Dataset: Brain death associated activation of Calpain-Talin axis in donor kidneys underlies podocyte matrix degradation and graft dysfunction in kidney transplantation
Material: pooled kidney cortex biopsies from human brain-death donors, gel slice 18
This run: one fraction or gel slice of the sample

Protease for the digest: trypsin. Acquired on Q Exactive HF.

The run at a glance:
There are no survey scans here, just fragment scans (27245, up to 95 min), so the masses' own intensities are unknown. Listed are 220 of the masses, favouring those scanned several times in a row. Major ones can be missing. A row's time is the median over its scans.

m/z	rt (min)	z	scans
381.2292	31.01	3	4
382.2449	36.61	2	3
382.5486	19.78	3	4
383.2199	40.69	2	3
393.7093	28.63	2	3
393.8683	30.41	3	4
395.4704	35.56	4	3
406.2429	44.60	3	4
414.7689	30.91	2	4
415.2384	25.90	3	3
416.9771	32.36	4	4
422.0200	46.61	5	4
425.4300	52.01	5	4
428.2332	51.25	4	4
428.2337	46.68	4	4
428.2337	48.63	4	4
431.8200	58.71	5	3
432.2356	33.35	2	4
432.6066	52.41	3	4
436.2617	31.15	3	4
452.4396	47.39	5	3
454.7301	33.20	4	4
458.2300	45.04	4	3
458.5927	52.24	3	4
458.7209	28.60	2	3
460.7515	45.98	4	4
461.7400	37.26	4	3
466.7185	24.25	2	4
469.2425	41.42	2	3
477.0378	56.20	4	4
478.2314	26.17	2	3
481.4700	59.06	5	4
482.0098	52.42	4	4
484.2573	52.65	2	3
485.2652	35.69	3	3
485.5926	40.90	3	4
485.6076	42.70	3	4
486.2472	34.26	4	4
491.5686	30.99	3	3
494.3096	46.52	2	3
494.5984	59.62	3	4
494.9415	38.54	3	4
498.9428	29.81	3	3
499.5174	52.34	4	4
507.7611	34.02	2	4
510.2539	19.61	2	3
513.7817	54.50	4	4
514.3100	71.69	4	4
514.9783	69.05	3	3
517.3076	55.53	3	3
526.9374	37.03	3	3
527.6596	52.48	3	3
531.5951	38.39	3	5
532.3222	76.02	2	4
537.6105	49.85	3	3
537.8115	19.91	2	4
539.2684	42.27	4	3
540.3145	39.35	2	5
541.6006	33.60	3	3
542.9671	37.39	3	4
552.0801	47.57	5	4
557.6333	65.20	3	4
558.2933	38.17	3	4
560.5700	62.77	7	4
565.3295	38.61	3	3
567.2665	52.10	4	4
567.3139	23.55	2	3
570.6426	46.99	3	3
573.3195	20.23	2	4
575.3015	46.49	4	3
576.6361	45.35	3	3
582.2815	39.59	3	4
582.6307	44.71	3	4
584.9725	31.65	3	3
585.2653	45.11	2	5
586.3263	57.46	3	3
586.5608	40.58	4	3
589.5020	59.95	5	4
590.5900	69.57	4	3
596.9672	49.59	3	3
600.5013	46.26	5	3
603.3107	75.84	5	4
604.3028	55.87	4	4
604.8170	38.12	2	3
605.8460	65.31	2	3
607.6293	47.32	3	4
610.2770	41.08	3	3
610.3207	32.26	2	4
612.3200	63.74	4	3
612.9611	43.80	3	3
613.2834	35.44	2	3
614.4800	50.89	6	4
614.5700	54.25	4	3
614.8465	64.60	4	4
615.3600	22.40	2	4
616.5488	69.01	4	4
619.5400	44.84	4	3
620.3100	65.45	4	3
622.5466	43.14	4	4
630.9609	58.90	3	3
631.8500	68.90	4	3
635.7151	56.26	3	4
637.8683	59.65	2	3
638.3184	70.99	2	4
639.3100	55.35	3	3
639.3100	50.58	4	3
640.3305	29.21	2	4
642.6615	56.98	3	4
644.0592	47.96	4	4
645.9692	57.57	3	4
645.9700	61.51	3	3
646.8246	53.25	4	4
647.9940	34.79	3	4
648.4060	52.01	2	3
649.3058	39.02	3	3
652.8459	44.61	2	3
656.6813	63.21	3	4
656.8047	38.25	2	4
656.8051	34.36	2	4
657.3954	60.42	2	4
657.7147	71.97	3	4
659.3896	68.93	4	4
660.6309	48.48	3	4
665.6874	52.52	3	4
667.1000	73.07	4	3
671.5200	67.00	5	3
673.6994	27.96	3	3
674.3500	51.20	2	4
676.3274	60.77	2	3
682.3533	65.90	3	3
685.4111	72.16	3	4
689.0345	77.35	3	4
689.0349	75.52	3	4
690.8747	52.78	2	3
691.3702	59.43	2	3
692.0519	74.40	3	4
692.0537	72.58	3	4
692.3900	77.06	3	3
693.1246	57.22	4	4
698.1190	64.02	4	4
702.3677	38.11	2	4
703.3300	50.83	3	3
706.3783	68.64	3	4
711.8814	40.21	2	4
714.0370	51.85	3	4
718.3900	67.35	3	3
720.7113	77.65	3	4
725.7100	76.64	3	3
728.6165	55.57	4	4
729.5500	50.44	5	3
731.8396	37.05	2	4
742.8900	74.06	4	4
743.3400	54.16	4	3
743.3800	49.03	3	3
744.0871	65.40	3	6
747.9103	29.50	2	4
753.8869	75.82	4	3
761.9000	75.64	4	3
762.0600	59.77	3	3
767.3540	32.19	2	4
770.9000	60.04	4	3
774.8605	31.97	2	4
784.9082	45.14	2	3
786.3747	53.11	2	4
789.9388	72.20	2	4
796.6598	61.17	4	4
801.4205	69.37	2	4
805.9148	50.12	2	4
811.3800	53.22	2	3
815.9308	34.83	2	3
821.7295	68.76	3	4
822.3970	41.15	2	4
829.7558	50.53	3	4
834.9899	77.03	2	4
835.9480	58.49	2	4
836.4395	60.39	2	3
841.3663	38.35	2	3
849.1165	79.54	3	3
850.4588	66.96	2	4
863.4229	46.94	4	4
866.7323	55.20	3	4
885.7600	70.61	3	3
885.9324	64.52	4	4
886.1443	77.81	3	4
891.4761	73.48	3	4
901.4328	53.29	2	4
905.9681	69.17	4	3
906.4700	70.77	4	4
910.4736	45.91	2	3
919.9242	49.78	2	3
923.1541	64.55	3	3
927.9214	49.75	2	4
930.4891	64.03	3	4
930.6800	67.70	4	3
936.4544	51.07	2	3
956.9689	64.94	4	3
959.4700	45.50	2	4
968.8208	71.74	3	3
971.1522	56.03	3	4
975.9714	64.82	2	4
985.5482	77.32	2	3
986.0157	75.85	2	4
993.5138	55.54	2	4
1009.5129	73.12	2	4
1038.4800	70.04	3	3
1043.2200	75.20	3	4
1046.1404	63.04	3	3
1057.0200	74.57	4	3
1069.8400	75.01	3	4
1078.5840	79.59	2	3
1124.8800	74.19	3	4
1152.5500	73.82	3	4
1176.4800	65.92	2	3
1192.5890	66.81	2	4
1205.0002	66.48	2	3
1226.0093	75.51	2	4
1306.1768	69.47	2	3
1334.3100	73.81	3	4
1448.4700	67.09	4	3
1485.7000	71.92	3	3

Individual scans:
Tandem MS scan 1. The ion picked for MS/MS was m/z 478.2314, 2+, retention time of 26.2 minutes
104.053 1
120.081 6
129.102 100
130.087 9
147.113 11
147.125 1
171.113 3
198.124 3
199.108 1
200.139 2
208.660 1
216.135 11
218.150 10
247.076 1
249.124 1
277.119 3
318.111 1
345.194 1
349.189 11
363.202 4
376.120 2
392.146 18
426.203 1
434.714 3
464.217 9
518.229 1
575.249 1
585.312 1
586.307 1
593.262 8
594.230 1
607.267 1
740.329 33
Sequence: SKFEDMAK
Probability: 98%
Source protein: High mobility group protein B2 (HMGB2, P26583)
Explained peaks:
104.053 1 imm. M
120.081 6 imm. F
129.102 100 y1-H2O
130.087 9 y1-NH3
147.113 11 y1
147.125 1 ?
171.113 3 ?
198.124 3 b2-H2O
199.108 1 b2-NH3
200.139 2 y2-H2O
208.660 1 ?
216.135 11 b2
218.150 10 y2
247.076 1 DM internal
249.124 1 FE-CO internal
277.119 3 FE internal
318.111 1 DMA internal
345.194 1 b3-H2O
349.189 11 y3
363.202 4 b3
376.120 2 EDM internal
392.146 18 FED internal
426.203 1 y7-NH3++
434.714 3 y7++
464.217 9 y4
518.229 1 ?
575.249 1 y5-H2O
585.312 1 ?
586.307 1 ?
593.262 8 y5
594.230 1 ?
607.267 1 b5
740.329 33 y6

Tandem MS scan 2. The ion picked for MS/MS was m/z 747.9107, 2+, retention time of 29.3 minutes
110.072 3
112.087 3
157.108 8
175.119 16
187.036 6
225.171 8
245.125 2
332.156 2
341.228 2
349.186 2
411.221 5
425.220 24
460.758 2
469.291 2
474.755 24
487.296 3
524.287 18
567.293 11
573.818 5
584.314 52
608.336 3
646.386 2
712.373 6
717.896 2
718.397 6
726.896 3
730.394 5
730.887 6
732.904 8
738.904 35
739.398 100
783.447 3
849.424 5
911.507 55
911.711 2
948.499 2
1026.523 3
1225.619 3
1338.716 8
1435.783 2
Sequence: RLAQDGAHVVVSSR
Probability: 99%
Source protein: Dehydrogenase/reductase SDR family member 4 (DHRS4, Q9BTZ2)
Explained peaks:
110.072 3 imm. H
112.087 3 imm. R-NH3
157.108 8 y1-H2O
175.119 16 y1
187.036 6 ?
225.171 8 ?
245.125 2 y2-NH3
332.156 2 y3-NH3
341.228 2 b3
349.186 2 y3
411.221 5 ?
425.220 24 b8++
460.758 2 ?
469.291 2 b4
474.755 24 b9++
487.296 3 ?
524.287 18 b10++
567.293 11 b5-NH3
573.818 5 b11++
584.314 52 b5
608.336 3 b12-H2O++
646.386 2 y6
712.373 6 b7
717.896 2 ?
718.397 6 ?
726.896 3 ?
730.394 5 ?
730.887 6 ?
732.904 8 ?
738.904 35 parent-H2O++
739.398 100 parent-NH3++
783.447 3 y7
849.424 5 b8
911.507 55 y9
911.711 2 ?
948.499 2 b9
1026.523 3 y10
1225.619 3 y12
1338.716 8 y13
1435.783 2 ?

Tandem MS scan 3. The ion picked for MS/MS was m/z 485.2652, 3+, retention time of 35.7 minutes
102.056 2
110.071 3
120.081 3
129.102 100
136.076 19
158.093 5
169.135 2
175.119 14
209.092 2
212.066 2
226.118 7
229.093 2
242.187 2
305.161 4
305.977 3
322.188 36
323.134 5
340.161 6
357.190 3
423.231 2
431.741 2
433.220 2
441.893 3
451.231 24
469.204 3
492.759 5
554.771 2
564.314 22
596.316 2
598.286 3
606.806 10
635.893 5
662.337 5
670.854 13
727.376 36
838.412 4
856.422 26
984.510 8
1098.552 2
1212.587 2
Sequence: LKNNKEYLEFR
Probability: 99%
Source protein: Protein NipSnap homolog 1 (NIPSNAP1, Q9BPW8)
Explained peaks:
102.056 2 imm. E
110.071 3 ?
120.081 3 imm. F
129.102 100 ?
136.076 19 imm. Y
158.093 5 y1-NH3
169.135 2 ?
175.119 14 y1
209.092 2 ?
212.066 2 ?
226.118 7 y3++
229.093 2 NN internal
242.187 2 b2
305.161 4 y2-NH3
305.977 3 ?
322.188 36 y2
323.134 5 ?
340.161 6 ?
357.190 3 KNN internal
423.231 2 ?
431.741 2 ?
433.220 2 y3-H2O
441.893 3 ?
451.231 24 y3
469.204 3 ?
492.759 5 y7++
554.771 2 ?
564.314 22 y4
596.316 2 ?
598.286 3 y9-NH3++
606.806 10 y9++
635.893 5 ?
662.337 5 y10-NH3++
670.854 13 y10++
727.376 36 y5
838.412 4 y6-H2O
856.422 26 y6
984.510 8 y7
1098.552 2 y8
1212.587 2 y9

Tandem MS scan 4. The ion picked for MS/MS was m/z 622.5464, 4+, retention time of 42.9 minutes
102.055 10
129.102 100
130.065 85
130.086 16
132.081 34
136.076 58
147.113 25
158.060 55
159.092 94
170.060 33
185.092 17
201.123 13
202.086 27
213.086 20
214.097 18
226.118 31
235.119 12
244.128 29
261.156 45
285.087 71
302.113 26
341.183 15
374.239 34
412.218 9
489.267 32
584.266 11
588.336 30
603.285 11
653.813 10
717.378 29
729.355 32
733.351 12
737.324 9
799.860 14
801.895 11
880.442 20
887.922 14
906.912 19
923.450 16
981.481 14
Sequence: WDPDKAGDKPHMQTYEVDLNK
Probability: 99%
Source protein: Succinate dehydrogenase [ubiquinone] iron-sulfur subunit, mitochondrial (SDHB, P21912)
Explained peaks:
102.055 10 imm. E
129.102 100 y1-H2O
130.065 85 ?
130.086 16 y1-NH3
132.081 34 ?
136.076 58 imm. Y
147.113 25 y1
158.060 55 ?
159.092 94 imm. W
170.060 33 ?
185.092 17 DP-CO internal
201.123 13 ?
202.086 27 ?
213.086 20 DP internal
214.097 18 ?
226.118 31 ?
235.119 12 PH internal
244.128 29 y2-NH3
261.156 45 y2
285.087 71 ?
302.113 26 b2
341.183 15 PDK internal
374.239 34 y3
412.218 9 PDKA internal
489.267 32 y4
584.266 11 PDKAGD internal
588.336 30 y5
603.285 11 ?
653.813 10 ?
717.378 29 y6
729.355 32 y19+++
733.351 12 ?
737.324 9 ?
799.860 14 ?
801.895 11 y13++
880.442 20 y7
887.922 14 y15++
906.912 19 ?
923.450 16 y16++
981.481 14 y8

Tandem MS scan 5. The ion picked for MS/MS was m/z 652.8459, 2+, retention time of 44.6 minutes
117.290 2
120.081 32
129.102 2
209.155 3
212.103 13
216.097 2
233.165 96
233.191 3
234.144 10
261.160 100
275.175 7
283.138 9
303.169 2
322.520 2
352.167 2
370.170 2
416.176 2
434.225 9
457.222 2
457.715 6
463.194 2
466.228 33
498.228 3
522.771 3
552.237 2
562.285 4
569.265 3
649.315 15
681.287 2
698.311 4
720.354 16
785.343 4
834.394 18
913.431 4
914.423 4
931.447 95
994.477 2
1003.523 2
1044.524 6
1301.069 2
Sequence: FLIPNASQAESK
Probability: 99%
Source protein: 14-3-3 protein zeta/delta (YWHAZ, P63104)
Explained peaks:
117.290 2 ?
120.081 32 imm. F
129.102 2 y1-H2O
209.155 3 ?
212.103 13 PN internal
216.097 2 SQ internal
233.165 96 a2
233.191 3 ?
234.144 10 y2
261.160 100 b2
275.175 7 ?
283.138 9 PNA internal
303.169 2 ?
322.520 2 ?
352.167 2 y7-NH3++
370.170 2 PNAS internal
416.176 2 SQAE internal
434.225 9 y4
457.222 2 y9-H2O++
457.715 6 y9-NH3++
463.194 2 ?
466.228 33 y9++
498.228 3 PNASQ internal
522.771 3 y10++
552.237 2 ?
562.285 4 y5
569.265 3 PNASQA internal
649.315 15 y6
681.287 2 ?
698.311 4 ?
720.354 16 y7
785.343 4 ?
834.394 18 y8
913.431 4 y9-H2O
914.423 4 y9-NH3
931.447 95 y9
994.477 2 ?
1003.523 2 ?
1044.524 6 y10
1301.069 2 ?

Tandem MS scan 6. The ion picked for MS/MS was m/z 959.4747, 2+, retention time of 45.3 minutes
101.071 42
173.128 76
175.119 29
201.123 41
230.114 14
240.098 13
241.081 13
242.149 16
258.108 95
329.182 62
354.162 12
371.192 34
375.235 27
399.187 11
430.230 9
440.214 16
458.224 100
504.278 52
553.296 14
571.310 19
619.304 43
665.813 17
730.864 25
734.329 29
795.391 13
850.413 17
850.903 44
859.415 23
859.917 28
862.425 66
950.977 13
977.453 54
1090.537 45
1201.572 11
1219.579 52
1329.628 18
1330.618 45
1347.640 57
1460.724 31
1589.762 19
Sequence: SIQEIQELDKDDESLR
Probability: 99%
Source protein: Rho GDP-dissociation inhibitor 1 (ARHGDIA, P52565)
Explained peaks:
101.071 42 imm. Q
173.128 76 a2
175.119 29 y1
201.123 41 b2
230.114 14 QE-CO internal
240.098 13 QE-H2O internal
241.081 13 ?
242.149 16 IQ internal
258.108 95 QE internal
329.182 62 b3
354.162 12 ?
371.192 34 IQE internal
375.235 27 y3
399.187 11 ?
430.230 9 a4
440.214 16 b4-H2O
458.224 100 b4
504.278 52 y4
553.296 14 b5-H2O
571.310 19 b5
619.304 43 y5
665.813 17 y11-NH3++
730.864 25 y12++
734.329 29 y6
795.391 13 y13++
850.413 17 y14-H2O++
850.903 44 y14-NH3++
859.415 23 y14++
859.917 28 y14++ isotope
862.425 66 y7
950.977 13 ?
977.453 54 y8
1090.537 45 y9
1201.572 11 y10-H2O
1219.579 52 y10
1329.628 18 y11-H2O
1330.618 45 y11-NH3
1347.640 57 y11
1460.724 31 y12
1589.762 19 y13

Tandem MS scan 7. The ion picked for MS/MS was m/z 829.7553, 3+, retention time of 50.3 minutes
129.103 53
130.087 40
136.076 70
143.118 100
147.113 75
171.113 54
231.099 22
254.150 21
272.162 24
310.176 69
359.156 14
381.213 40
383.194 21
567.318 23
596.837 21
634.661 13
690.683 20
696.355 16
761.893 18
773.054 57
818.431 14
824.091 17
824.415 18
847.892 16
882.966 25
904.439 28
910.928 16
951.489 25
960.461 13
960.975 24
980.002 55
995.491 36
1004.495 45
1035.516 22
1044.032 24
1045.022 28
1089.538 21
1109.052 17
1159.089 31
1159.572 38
Sequence: AVTEQGHELSNEERNLLSVAYK
Probability: 99%
Source protein: 14-3-3 protein beta/alpha (YWHAB, P31946)
Explained peaks:
129.103 53 y1-H2O
130.087 40 y1-NH3
136.076 70 imm. Y
143.118 100 a2
147.113 75 y1
171.113 54 b2
231.099 22 TE internal
254.150 21 b3-H2O
272.162 24 b3
310.176 69 y2
359.156 14 TEQ internal
381.213 40 y3
383.194 21 b4-H2O
567.318 23 y5
596.837 21 y10++
634.661 13 ?
690.683 20 ?
696.355 16 ?
761.893 18 y13++
773.054 57 y20+++
818.431 14 y14++
824.091 17 parent-NH3+++
824.415 18 ?
847.892 16 b15++
882.966 25 y15++
904.439 28 b16++
910.928 16 ?
951.489 25 y16++
960.461 13 ?
960.975 24 b17++
980.002 55 y17++
995.491 36 b18-H2O++
1004.495 45 b18++
1035.516 22 y18-NH3++
1044.032 24 y18++
1045.022 28 b19-H2O++
1089.538 21 b20++
1109.052 17 ?
1159.089 31 y20++
1159.572 38 ?

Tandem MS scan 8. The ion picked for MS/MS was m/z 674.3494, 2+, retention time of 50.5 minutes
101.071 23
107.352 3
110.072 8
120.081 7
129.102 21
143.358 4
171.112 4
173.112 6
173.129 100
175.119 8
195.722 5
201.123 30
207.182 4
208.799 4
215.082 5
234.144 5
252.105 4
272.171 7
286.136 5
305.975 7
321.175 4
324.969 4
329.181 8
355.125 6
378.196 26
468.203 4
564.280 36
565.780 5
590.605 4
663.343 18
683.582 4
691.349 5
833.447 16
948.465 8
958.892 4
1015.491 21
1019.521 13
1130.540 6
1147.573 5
Sequence: SIQADGLVWGSSK
Probability: 99%
Source protein: Elongation factor 1-beta (EEF1B2, P24534)
Explained peaks:
101.071 23 imm. Q
107.352 3 ?
110.072 8 ?
120.081 7 ?
129.102 21 y1-H2O
143.358 4 ?
171.112 4 GL internal
173.112 6 ?
173.129 100 a2
175.119 8 ?
195.722 5 ?
201.123 30 b2
207.182 4 ?
208.799 4 ?
215.082 5 ?
234.144 5 y2
252.105 4 ?
272.171 7 ?
286.136 5 DGL internal
305.975 7 ?
321.175 4 y3
324.969 4 ?
329.181 8 b3
355.125 6 ?
378.196 26 y4
468.203 4 ?
564.280 36 y5
565.780 5 y11-NH3++
590.605 4 ?
663.343 18 y6
683.582 4 ?
691.349 5 ?
833.447 16 y8
948.465 8 y9
958.892 4 ?
1015.491 21 ?
1019.521 13 y10
1130.540 6 y11-NH3
1147.573 5 y11

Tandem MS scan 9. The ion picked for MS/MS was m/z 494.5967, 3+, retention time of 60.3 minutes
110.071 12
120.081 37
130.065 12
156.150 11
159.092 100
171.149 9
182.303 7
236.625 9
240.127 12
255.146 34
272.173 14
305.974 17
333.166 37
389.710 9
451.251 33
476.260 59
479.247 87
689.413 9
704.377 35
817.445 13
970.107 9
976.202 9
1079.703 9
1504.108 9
Sequence: RGQHWLLDGFPR
Probability: 90%
Source protein: Adenylate kinase 4, mitochondrial (AK4, P27144)
Explained peaks:
110.071 12 imm. H
120.081 37 imm. F
130.065 12 ?
156.150 11 ?
159.092 100 imm. W
171.149 9 ?
182.303 7 ?
236.625 9 ?
240.127 12 b4++
255.146 34 y2-NH3
272.173 14 y2
305.974 17 ?
333.166 37 b5++
389.710 9 b6++
451.251 33 a4
476.260 59 y4
479.247 87 b4
689.413 9 ?
704.377 35 y6
817.445 13 y7
970.107 9 ?
976.202 9 ?
1079.703 9 ?
1504.108 9 ?

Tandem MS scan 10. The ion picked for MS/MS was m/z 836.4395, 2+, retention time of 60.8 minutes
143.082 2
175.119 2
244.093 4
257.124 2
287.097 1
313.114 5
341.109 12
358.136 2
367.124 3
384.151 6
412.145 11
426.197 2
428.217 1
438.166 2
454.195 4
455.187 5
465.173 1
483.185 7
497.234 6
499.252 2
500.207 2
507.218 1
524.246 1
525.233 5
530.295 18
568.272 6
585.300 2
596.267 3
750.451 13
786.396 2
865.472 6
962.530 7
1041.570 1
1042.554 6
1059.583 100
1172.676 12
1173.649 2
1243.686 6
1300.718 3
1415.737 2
Sequence: AANN(deam)GALPPDLSYIVR
Probability: 98%
Source protein: Cytochrome c1, heme protein, mitochondrial (CYC1, P08574)
Explained peaks:
143.082 2 b2
175.119 2 y1
244.093 4 N(deam)GA internal
257.124 2 b3
287.097 1 NN(deam)G internal
313.114 5 ?
341.109 12 ?
358.136 2 ANN(deam)G internal
367.124 3 ?
384.151 6 ?
412.145 11 b5-NH3
426.197 2 ?
428.217 1 ?
438.166 2 ?
454.195 4 ?
455.187 5 ?
465.173 1 ?
483.185 7 b6-NH3
497.234 6 ?
499.252 2 ?
500.207 2 b6
507.218 1 ?
524.246 1 ?
525.233 5 ?
530.295 18 y9++
568.272 6 ?
585.300 2 ?
596.267 3 b7-NH3
750.451 13 y6
786.396 2 ?
865.472 6 y7
962.530 7 y8
1041.570 1 y9-H2O
1042.554 6 y9-NH3
1059.583 100 y9
1172.676 12 y10
1173.649 2 ?
1243.686 6 y11
1300.718 3 y12
1415.737 2 y13

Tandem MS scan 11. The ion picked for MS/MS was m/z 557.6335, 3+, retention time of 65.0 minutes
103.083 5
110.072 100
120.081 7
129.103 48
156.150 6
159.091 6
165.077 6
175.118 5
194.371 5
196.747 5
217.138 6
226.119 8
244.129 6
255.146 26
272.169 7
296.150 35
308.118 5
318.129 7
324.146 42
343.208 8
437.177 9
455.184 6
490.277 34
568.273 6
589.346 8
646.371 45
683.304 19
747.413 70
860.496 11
Sequence: HWMLDKLTGVFAPR
Probability: 99%
Source protein: Small ribosomal subunit protein eS4, X isoform (RPS4X, P62701) (or a close relative)
Explained peaks:
103.083 5 ?
110.072 100 imm. H
120.081 7 imm. F
129.103 48 ?
156.150 6 ?
159.091 6 imm. W
165.077 6 ?
175.118 5 y1
194.371 5 ?
196.747 5 ?
217.138 6 ?
226.119 8 ?
244.129 6 DK internal
255.146 26 y2-NH3
272.169 7 y2
296.150 35 a2
308.118 5 ?
318.129 7 WM internal
324.146 42 b2
343.208 8 y3
437.177 9 b3-H2O
455.184 6 b3
490.277 34 y4
568.273 6 b4
589.346 8 y5
646.371 45 y6
683.304 19 b5
747.413 70 y7
860.496 11 y8

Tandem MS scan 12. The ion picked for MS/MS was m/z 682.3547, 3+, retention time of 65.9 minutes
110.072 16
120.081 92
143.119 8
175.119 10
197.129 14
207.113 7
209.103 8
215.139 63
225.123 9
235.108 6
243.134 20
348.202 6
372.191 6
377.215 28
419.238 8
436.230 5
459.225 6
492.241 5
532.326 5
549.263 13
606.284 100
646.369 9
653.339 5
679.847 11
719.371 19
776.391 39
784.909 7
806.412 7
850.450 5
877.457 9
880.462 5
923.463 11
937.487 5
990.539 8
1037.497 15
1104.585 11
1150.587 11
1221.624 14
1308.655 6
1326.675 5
Sequence: ELFSPLHALNFGIGGDTTR
Probability: 99%
Source protein: Platelet-activating factor acetylhydrolase IB subunit alpha2 (PAFAH1B2, P68402)
Explained peaks:
110.072 16 imm. H
120.081 92 imm. F
143.119 8 ?
175.119 10 y1
197.129 14 ?
207.113 7 FS-CO internal
209.103 8 HA internal
215.139 63 a2
225.123 9 b2-H2O
235.108 6 FS internal
243.134 20 b2
348.202 6 PLH internal
372.191 6 b3-H2O
377.215 28 y3
419.238 8 PLHA internal
436.230 5 HALN internal
459.225 6 b4-H2O
492.241 5 y4
532.326 5 PLHAL internal
549.263 13 y5
606.284 100 y6
646.369 9 PLHALN internal
653.339 5 ?
679.847 11 y13++
719.371 19 y7
776.391 39 y8
784.909 7 y15++
806.412 7 b7-H2O
850.450 5 ?
877.457 9 b8-H2O
880.462 5 ?
923.463 11 y9
937.487 5 ?
990.539 8 b9-H2O
1037.497 15 y10
1104.585 11 b10-H2O
1150.587 11 y11
1221.624 14 y12
1308.655 6 ?
1326.675 5 b12

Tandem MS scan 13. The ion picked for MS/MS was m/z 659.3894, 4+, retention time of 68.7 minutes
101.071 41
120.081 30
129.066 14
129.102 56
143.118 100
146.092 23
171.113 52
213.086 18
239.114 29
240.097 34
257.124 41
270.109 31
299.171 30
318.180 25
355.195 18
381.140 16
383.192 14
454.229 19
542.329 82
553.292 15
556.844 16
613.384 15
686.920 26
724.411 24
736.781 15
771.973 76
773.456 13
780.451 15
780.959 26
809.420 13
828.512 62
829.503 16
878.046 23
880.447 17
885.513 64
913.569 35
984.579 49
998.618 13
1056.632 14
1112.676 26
Sequence: AVQQPDGLAVLGIFLKVGSAKPGLQK
Probability: 99%
Source protein: Carbonic anhydrase 2 (CA2, P00918)
Explained peaks:
101.071 41 imm. Q
120.081 30 imm. F
129.066 14 ?
129.102 56 y1-H2O
143.118 100 a2
146.092 23 ?
171.113 52 b2
213.086 18 PD internal
239.114 29 ?
240.097 34 ?
257.124 41 QQ internal
270.109 31 PDG internal
299.171 30 b3
318.180 25 GIF internal
355.195 18 ?
381.140 16 ?
383.192 14 PDGL internal
454.229 19 PDGLA internal
542.329 82 y5
553.292 15 ?
556.844 16 y11++
613.384 15 y12++
686.920 26 y13++
724.411 24 ?
736.781 15 y22+++
771.973 76 y15++
773.456 13 ?
780.451 15 ?
780.959 26 ?
809.420 13 b8
828.512 62 y16++
829.503 16 ?
878.046 23 y17++
880.447 17 b9
885.513 64 y9
913.569 35 y18++
984.579 49 y10
998.618 13 y20++
1056.632 14 ?
1112.676 26 y11

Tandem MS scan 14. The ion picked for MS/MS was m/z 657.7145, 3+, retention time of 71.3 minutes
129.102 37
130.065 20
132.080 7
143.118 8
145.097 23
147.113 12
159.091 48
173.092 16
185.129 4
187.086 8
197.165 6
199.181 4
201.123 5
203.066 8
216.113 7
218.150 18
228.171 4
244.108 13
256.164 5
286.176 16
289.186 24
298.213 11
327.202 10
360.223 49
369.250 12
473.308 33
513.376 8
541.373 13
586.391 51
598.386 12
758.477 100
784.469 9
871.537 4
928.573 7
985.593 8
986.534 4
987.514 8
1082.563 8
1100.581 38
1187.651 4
Sequence: KVSLLGWSDGGITALIAAAK
Probability: 99%
Source protein: Serine hydrolase BPHL (BPHL, Q86WA6)
Explained peaks:
129.102 37 y1-H2O
130.065 20 ?
132.080 7 ?
143.118 8 ?
145.097 23 y3++
147.113 12 y1
159.091 48 imm. W
173.092 16 TA internal
185.129 4 AL internal
187.086 8 ?
197.165 6 ?
199.181 4 ?
201.123 5 y2-NH3
203.066 8 SD internal
216.113 7 GW-CO internal
218.150 18 y2
228.171 4 b2
244.108 13 GW internal
256.164 5 IAA internal
286.176 16 ITA internal
289.186 24 y3
298.213 11 ALI internal
327.202 10 IAAA internal
360.223 49 y4
369.250 12 ALIA internal
473.308 33 y5
513.376 8 a5
541.373 13 b5
586.391 51 y6
598.386 12 b6
758.477 100 y8
784.469 9 b7
871.537 4 ?
928.573 7 y10
985.593 8 y11
986.534 4 b9
987.514 8 ?
1082.563 8 b11-H2O
1100.581 38 b11
1187.651 4 y13

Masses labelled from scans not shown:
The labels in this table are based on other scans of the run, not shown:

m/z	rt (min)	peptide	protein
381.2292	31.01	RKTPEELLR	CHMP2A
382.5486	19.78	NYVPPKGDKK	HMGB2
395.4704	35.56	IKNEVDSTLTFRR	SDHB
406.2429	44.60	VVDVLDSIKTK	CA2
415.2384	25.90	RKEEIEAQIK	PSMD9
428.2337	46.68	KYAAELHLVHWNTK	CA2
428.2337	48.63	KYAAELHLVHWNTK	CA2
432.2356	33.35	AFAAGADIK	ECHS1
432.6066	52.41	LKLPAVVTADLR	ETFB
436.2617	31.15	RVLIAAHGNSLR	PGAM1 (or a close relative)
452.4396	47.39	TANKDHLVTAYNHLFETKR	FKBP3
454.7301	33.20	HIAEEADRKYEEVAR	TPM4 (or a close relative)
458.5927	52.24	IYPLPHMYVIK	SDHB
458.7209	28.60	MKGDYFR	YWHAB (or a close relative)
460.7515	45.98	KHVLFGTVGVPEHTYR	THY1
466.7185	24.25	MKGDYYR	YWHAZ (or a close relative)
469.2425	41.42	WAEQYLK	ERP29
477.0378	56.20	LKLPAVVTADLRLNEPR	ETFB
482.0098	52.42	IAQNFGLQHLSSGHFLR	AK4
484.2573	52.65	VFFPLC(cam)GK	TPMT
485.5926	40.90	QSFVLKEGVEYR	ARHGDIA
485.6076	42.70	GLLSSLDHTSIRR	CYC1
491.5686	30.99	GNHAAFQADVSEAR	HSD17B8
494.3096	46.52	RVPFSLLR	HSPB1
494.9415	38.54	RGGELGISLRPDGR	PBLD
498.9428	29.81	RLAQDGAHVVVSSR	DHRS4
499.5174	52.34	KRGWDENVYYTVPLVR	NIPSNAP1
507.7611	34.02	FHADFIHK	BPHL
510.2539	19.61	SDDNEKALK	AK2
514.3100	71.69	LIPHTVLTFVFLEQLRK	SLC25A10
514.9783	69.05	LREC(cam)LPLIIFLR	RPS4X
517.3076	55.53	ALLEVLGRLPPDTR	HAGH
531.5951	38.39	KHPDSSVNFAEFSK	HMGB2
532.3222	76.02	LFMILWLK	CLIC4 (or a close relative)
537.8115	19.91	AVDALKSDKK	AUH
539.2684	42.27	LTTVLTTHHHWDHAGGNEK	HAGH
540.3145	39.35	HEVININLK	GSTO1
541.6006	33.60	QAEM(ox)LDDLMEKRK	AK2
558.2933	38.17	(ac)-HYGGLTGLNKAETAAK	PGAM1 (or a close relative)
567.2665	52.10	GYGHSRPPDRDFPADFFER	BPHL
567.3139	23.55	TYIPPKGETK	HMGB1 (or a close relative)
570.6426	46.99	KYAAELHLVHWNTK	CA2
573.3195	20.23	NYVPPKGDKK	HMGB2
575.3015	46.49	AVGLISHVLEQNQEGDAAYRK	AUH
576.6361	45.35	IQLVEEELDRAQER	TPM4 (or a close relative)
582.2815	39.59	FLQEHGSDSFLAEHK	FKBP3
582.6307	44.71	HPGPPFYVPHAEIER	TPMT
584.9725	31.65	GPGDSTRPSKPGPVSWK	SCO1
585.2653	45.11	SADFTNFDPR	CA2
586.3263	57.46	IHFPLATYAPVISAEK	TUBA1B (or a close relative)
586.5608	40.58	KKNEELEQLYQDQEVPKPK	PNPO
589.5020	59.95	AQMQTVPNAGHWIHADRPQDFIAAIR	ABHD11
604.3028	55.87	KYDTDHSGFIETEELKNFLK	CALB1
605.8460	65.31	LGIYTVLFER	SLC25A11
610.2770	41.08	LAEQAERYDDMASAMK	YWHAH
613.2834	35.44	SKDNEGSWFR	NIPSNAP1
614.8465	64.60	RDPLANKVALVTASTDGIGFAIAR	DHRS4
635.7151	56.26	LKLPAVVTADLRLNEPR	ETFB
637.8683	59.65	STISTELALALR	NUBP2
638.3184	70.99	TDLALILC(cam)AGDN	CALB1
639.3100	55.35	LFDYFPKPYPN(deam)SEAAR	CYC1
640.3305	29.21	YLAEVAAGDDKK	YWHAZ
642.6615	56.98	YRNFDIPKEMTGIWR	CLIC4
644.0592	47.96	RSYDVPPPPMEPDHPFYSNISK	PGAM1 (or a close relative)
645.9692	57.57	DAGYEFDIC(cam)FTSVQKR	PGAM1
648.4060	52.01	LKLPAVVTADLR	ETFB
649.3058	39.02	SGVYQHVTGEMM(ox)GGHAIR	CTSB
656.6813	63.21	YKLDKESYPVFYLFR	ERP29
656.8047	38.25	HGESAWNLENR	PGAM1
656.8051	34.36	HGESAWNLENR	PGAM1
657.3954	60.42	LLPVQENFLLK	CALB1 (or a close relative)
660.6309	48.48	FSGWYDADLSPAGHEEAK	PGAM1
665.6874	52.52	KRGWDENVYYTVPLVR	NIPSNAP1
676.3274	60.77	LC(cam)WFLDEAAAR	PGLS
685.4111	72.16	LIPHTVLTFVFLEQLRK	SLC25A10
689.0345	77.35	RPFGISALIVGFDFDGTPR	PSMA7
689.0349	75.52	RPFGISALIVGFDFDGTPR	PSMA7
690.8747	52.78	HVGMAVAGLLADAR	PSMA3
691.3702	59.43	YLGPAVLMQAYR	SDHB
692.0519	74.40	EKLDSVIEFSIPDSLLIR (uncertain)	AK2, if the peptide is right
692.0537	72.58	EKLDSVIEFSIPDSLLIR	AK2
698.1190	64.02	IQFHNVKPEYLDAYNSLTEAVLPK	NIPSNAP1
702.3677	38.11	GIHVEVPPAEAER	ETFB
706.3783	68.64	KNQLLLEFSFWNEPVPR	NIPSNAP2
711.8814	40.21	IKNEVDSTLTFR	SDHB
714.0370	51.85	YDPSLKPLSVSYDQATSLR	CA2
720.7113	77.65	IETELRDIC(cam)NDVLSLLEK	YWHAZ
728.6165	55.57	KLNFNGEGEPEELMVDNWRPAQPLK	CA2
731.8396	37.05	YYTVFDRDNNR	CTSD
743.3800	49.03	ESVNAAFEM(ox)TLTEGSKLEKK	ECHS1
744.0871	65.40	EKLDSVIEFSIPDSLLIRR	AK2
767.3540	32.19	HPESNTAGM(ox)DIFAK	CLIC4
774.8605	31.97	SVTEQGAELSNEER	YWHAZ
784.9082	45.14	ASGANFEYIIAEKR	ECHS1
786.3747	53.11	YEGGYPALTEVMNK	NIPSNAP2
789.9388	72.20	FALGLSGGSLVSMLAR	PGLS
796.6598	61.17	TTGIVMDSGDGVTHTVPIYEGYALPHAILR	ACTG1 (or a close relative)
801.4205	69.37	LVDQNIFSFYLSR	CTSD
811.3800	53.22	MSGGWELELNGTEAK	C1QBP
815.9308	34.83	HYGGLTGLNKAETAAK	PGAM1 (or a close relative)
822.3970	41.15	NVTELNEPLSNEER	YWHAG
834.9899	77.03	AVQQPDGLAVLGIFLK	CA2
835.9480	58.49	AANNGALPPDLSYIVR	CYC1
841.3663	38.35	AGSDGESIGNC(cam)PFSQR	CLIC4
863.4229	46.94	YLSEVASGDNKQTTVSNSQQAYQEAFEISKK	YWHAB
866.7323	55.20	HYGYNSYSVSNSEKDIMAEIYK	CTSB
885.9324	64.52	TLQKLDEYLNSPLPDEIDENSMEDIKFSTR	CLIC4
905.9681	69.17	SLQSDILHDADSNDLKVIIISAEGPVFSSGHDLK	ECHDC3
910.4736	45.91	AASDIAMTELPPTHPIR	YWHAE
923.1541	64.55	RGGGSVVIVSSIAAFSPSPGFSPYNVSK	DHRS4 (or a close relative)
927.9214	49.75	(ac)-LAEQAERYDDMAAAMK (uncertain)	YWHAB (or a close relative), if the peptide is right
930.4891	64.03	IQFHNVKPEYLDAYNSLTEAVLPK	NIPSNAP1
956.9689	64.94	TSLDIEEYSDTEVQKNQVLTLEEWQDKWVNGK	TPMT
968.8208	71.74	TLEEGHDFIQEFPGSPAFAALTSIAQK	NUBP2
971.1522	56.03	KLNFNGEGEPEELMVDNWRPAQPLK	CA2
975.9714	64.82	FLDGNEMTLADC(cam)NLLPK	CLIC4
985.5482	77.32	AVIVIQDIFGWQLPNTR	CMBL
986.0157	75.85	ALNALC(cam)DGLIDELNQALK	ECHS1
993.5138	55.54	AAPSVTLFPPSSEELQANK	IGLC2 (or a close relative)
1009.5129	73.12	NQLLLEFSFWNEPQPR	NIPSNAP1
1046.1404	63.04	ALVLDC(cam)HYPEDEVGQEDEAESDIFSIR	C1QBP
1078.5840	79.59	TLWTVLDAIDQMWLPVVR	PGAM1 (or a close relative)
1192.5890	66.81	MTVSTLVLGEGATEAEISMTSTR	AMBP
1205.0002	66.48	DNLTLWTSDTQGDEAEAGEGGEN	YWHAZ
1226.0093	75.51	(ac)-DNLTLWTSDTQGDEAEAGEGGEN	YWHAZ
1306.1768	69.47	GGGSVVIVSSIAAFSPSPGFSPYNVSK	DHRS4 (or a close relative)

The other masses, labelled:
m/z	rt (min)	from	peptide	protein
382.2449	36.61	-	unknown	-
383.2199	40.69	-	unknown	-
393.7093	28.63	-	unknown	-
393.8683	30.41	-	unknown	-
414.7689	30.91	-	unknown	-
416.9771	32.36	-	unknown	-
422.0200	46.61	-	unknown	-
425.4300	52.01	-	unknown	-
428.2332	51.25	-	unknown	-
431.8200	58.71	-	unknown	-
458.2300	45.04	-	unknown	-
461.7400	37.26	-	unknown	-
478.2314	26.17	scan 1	SKFEDMAK	HMGB2
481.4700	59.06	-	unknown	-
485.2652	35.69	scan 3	LKNNKEYLEFR	NIPSNAP1
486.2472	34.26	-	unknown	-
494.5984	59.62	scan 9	RGQHWLLDGFPR	AK4
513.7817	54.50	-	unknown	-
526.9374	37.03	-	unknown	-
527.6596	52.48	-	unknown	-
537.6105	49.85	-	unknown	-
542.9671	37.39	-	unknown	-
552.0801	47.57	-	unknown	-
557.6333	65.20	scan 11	HWMLDKLTGVFAPR	RPS4X (or a close relative)
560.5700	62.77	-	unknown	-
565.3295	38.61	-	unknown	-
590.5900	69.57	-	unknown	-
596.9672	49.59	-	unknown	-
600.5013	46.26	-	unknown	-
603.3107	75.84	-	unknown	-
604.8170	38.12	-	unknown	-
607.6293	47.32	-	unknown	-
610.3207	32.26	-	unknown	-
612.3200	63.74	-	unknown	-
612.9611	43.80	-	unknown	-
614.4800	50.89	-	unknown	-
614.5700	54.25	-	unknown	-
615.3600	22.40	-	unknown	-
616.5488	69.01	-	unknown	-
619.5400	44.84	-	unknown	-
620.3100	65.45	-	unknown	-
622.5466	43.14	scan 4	WDPDKAGDKPHMQTYEVDLNK	SDHB
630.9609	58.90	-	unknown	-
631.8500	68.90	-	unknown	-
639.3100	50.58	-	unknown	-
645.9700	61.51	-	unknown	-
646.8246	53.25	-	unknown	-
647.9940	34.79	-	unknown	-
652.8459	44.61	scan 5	FLIPNASQAESK	YWHAZ
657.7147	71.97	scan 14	KVSLLGWSDGGITALIAAAK	BPHL
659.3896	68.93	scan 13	AVQQPDGLAVLGIFLKVGSAKPGLQK	CA2
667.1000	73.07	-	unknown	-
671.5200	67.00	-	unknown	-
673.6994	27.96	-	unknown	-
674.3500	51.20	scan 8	SIQADGLVWGSSK	EEF1B2
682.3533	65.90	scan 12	ELFSPLHALNFGIGGDTTR	PAFAH1B2
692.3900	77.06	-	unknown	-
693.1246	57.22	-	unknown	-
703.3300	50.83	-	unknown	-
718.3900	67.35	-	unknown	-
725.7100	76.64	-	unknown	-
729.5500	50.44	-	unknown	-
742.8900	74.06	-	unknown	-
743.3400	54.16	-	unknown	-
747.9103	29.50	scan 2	RLAQDGAHVVVSSR	DHRS4
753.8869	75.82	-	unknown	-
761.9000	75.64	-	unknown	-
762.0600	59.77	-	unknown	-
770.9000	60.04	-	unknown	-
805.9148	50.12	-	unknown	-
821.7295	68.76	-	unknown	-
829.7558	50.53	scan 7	AVTEQGHELSNEERNLLSVAYK	YWHAB
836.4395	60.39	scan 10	AANN(deam)GALPPDLSYIVR	CYC1
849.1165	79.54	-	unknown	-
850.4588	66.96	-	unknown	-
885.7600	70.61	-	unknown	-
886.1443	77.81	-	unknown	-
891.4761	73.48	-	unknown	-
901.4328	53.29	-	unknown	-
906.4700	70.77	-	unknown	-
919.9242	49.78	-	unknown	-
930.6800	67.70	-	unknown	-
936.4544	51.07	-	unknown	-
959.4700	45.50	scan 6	SIQEIQELDKDDESLR	ARHGDIA
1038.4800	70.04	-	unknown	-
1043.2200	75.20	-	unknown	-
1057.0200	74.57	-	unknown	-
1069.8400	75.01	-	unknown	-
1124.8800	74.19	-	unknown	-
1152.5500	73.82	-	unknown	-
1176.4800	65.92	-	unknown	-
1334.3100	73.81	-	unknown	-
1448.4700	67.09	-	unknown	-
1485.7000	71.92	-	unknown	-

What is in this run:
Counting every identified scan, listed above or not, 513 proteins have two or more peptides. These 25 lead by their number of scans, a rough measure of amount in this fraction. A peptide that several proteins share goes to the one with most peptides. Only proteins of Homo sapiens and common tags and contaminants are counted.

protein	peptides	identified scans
Enoyl-CoA hydratase, mitochondrial (ECHS1, P30084)	30	208
Carbonic anhydrase 2 (CA2, P00918)	32	169
Phosphoglycerate mutase 1 (PGAM1, P18669)	29	154
Electron transfer flavoprotein subunit beta (ETFB, P38117)	32	139
Adenylate kinase 2, mitochondrial (AK2, P54819)	33	112
Chloride intracellular channel protein 4 (CLIC4, Q9Y696)	31	110
Cathepsin D (CTSD, P07339)	30	105
14-3-3 protein zeta/delta (YWHAZ, P63104)	32	98
Serine hydrolase BPHL (BPHL, Q86WA6)	25	89
Protein NipSnap homolog 1 (NIPSNAP1, Q9BPW8)	28	82
Succinate dehydrogenase [ubiquinone] iron-sulfur subunit, mitochondrial (SDHB, P21912)	27	81
Calbindin (CALB1, P05937)	30	78
Dehydrogenase/reductase SDR family member 4 (DHRS4, Q9BTZ2)	22	68
Glutathione S-transferase omega-1 (GSTO1, P78417)	24	66
Rho GDP-dissociation inhibitor 1 (ARHGDIA, P52565)	21	58
Actin, cytoplasmic 2 (ACTG1, P63261)	28	56
Methylglutaconyl-CoA hydratase, mitochondrial (AUH, Q13825)	25	56
Enoyl-CoA hydratase domain-containing protein 3, mitochondrial (ECHDC3, Q96DC8)	22	53
Endoplasmic reticulum resident protein 29 (ERP29, P30040)	20	52
14-3-3 protein beta/alpha (YWHAB, P31946)	23	51
14-3-3 protein gamma (YWHAG, P61981)	19	51
Mitochondrial dicarboxylate carrier (SLC25A10, Q9UBX3)	22	50
Proteasome activator complex subunit 2 (PSME2, Q9UL46)	21	49
Enoyl-CoA delta isomerase 1, mitochondrial (ECI1, P42126)	14	49
Cytochrome c1, heme protein, mitochondrial (CYC1, P08574)	17	48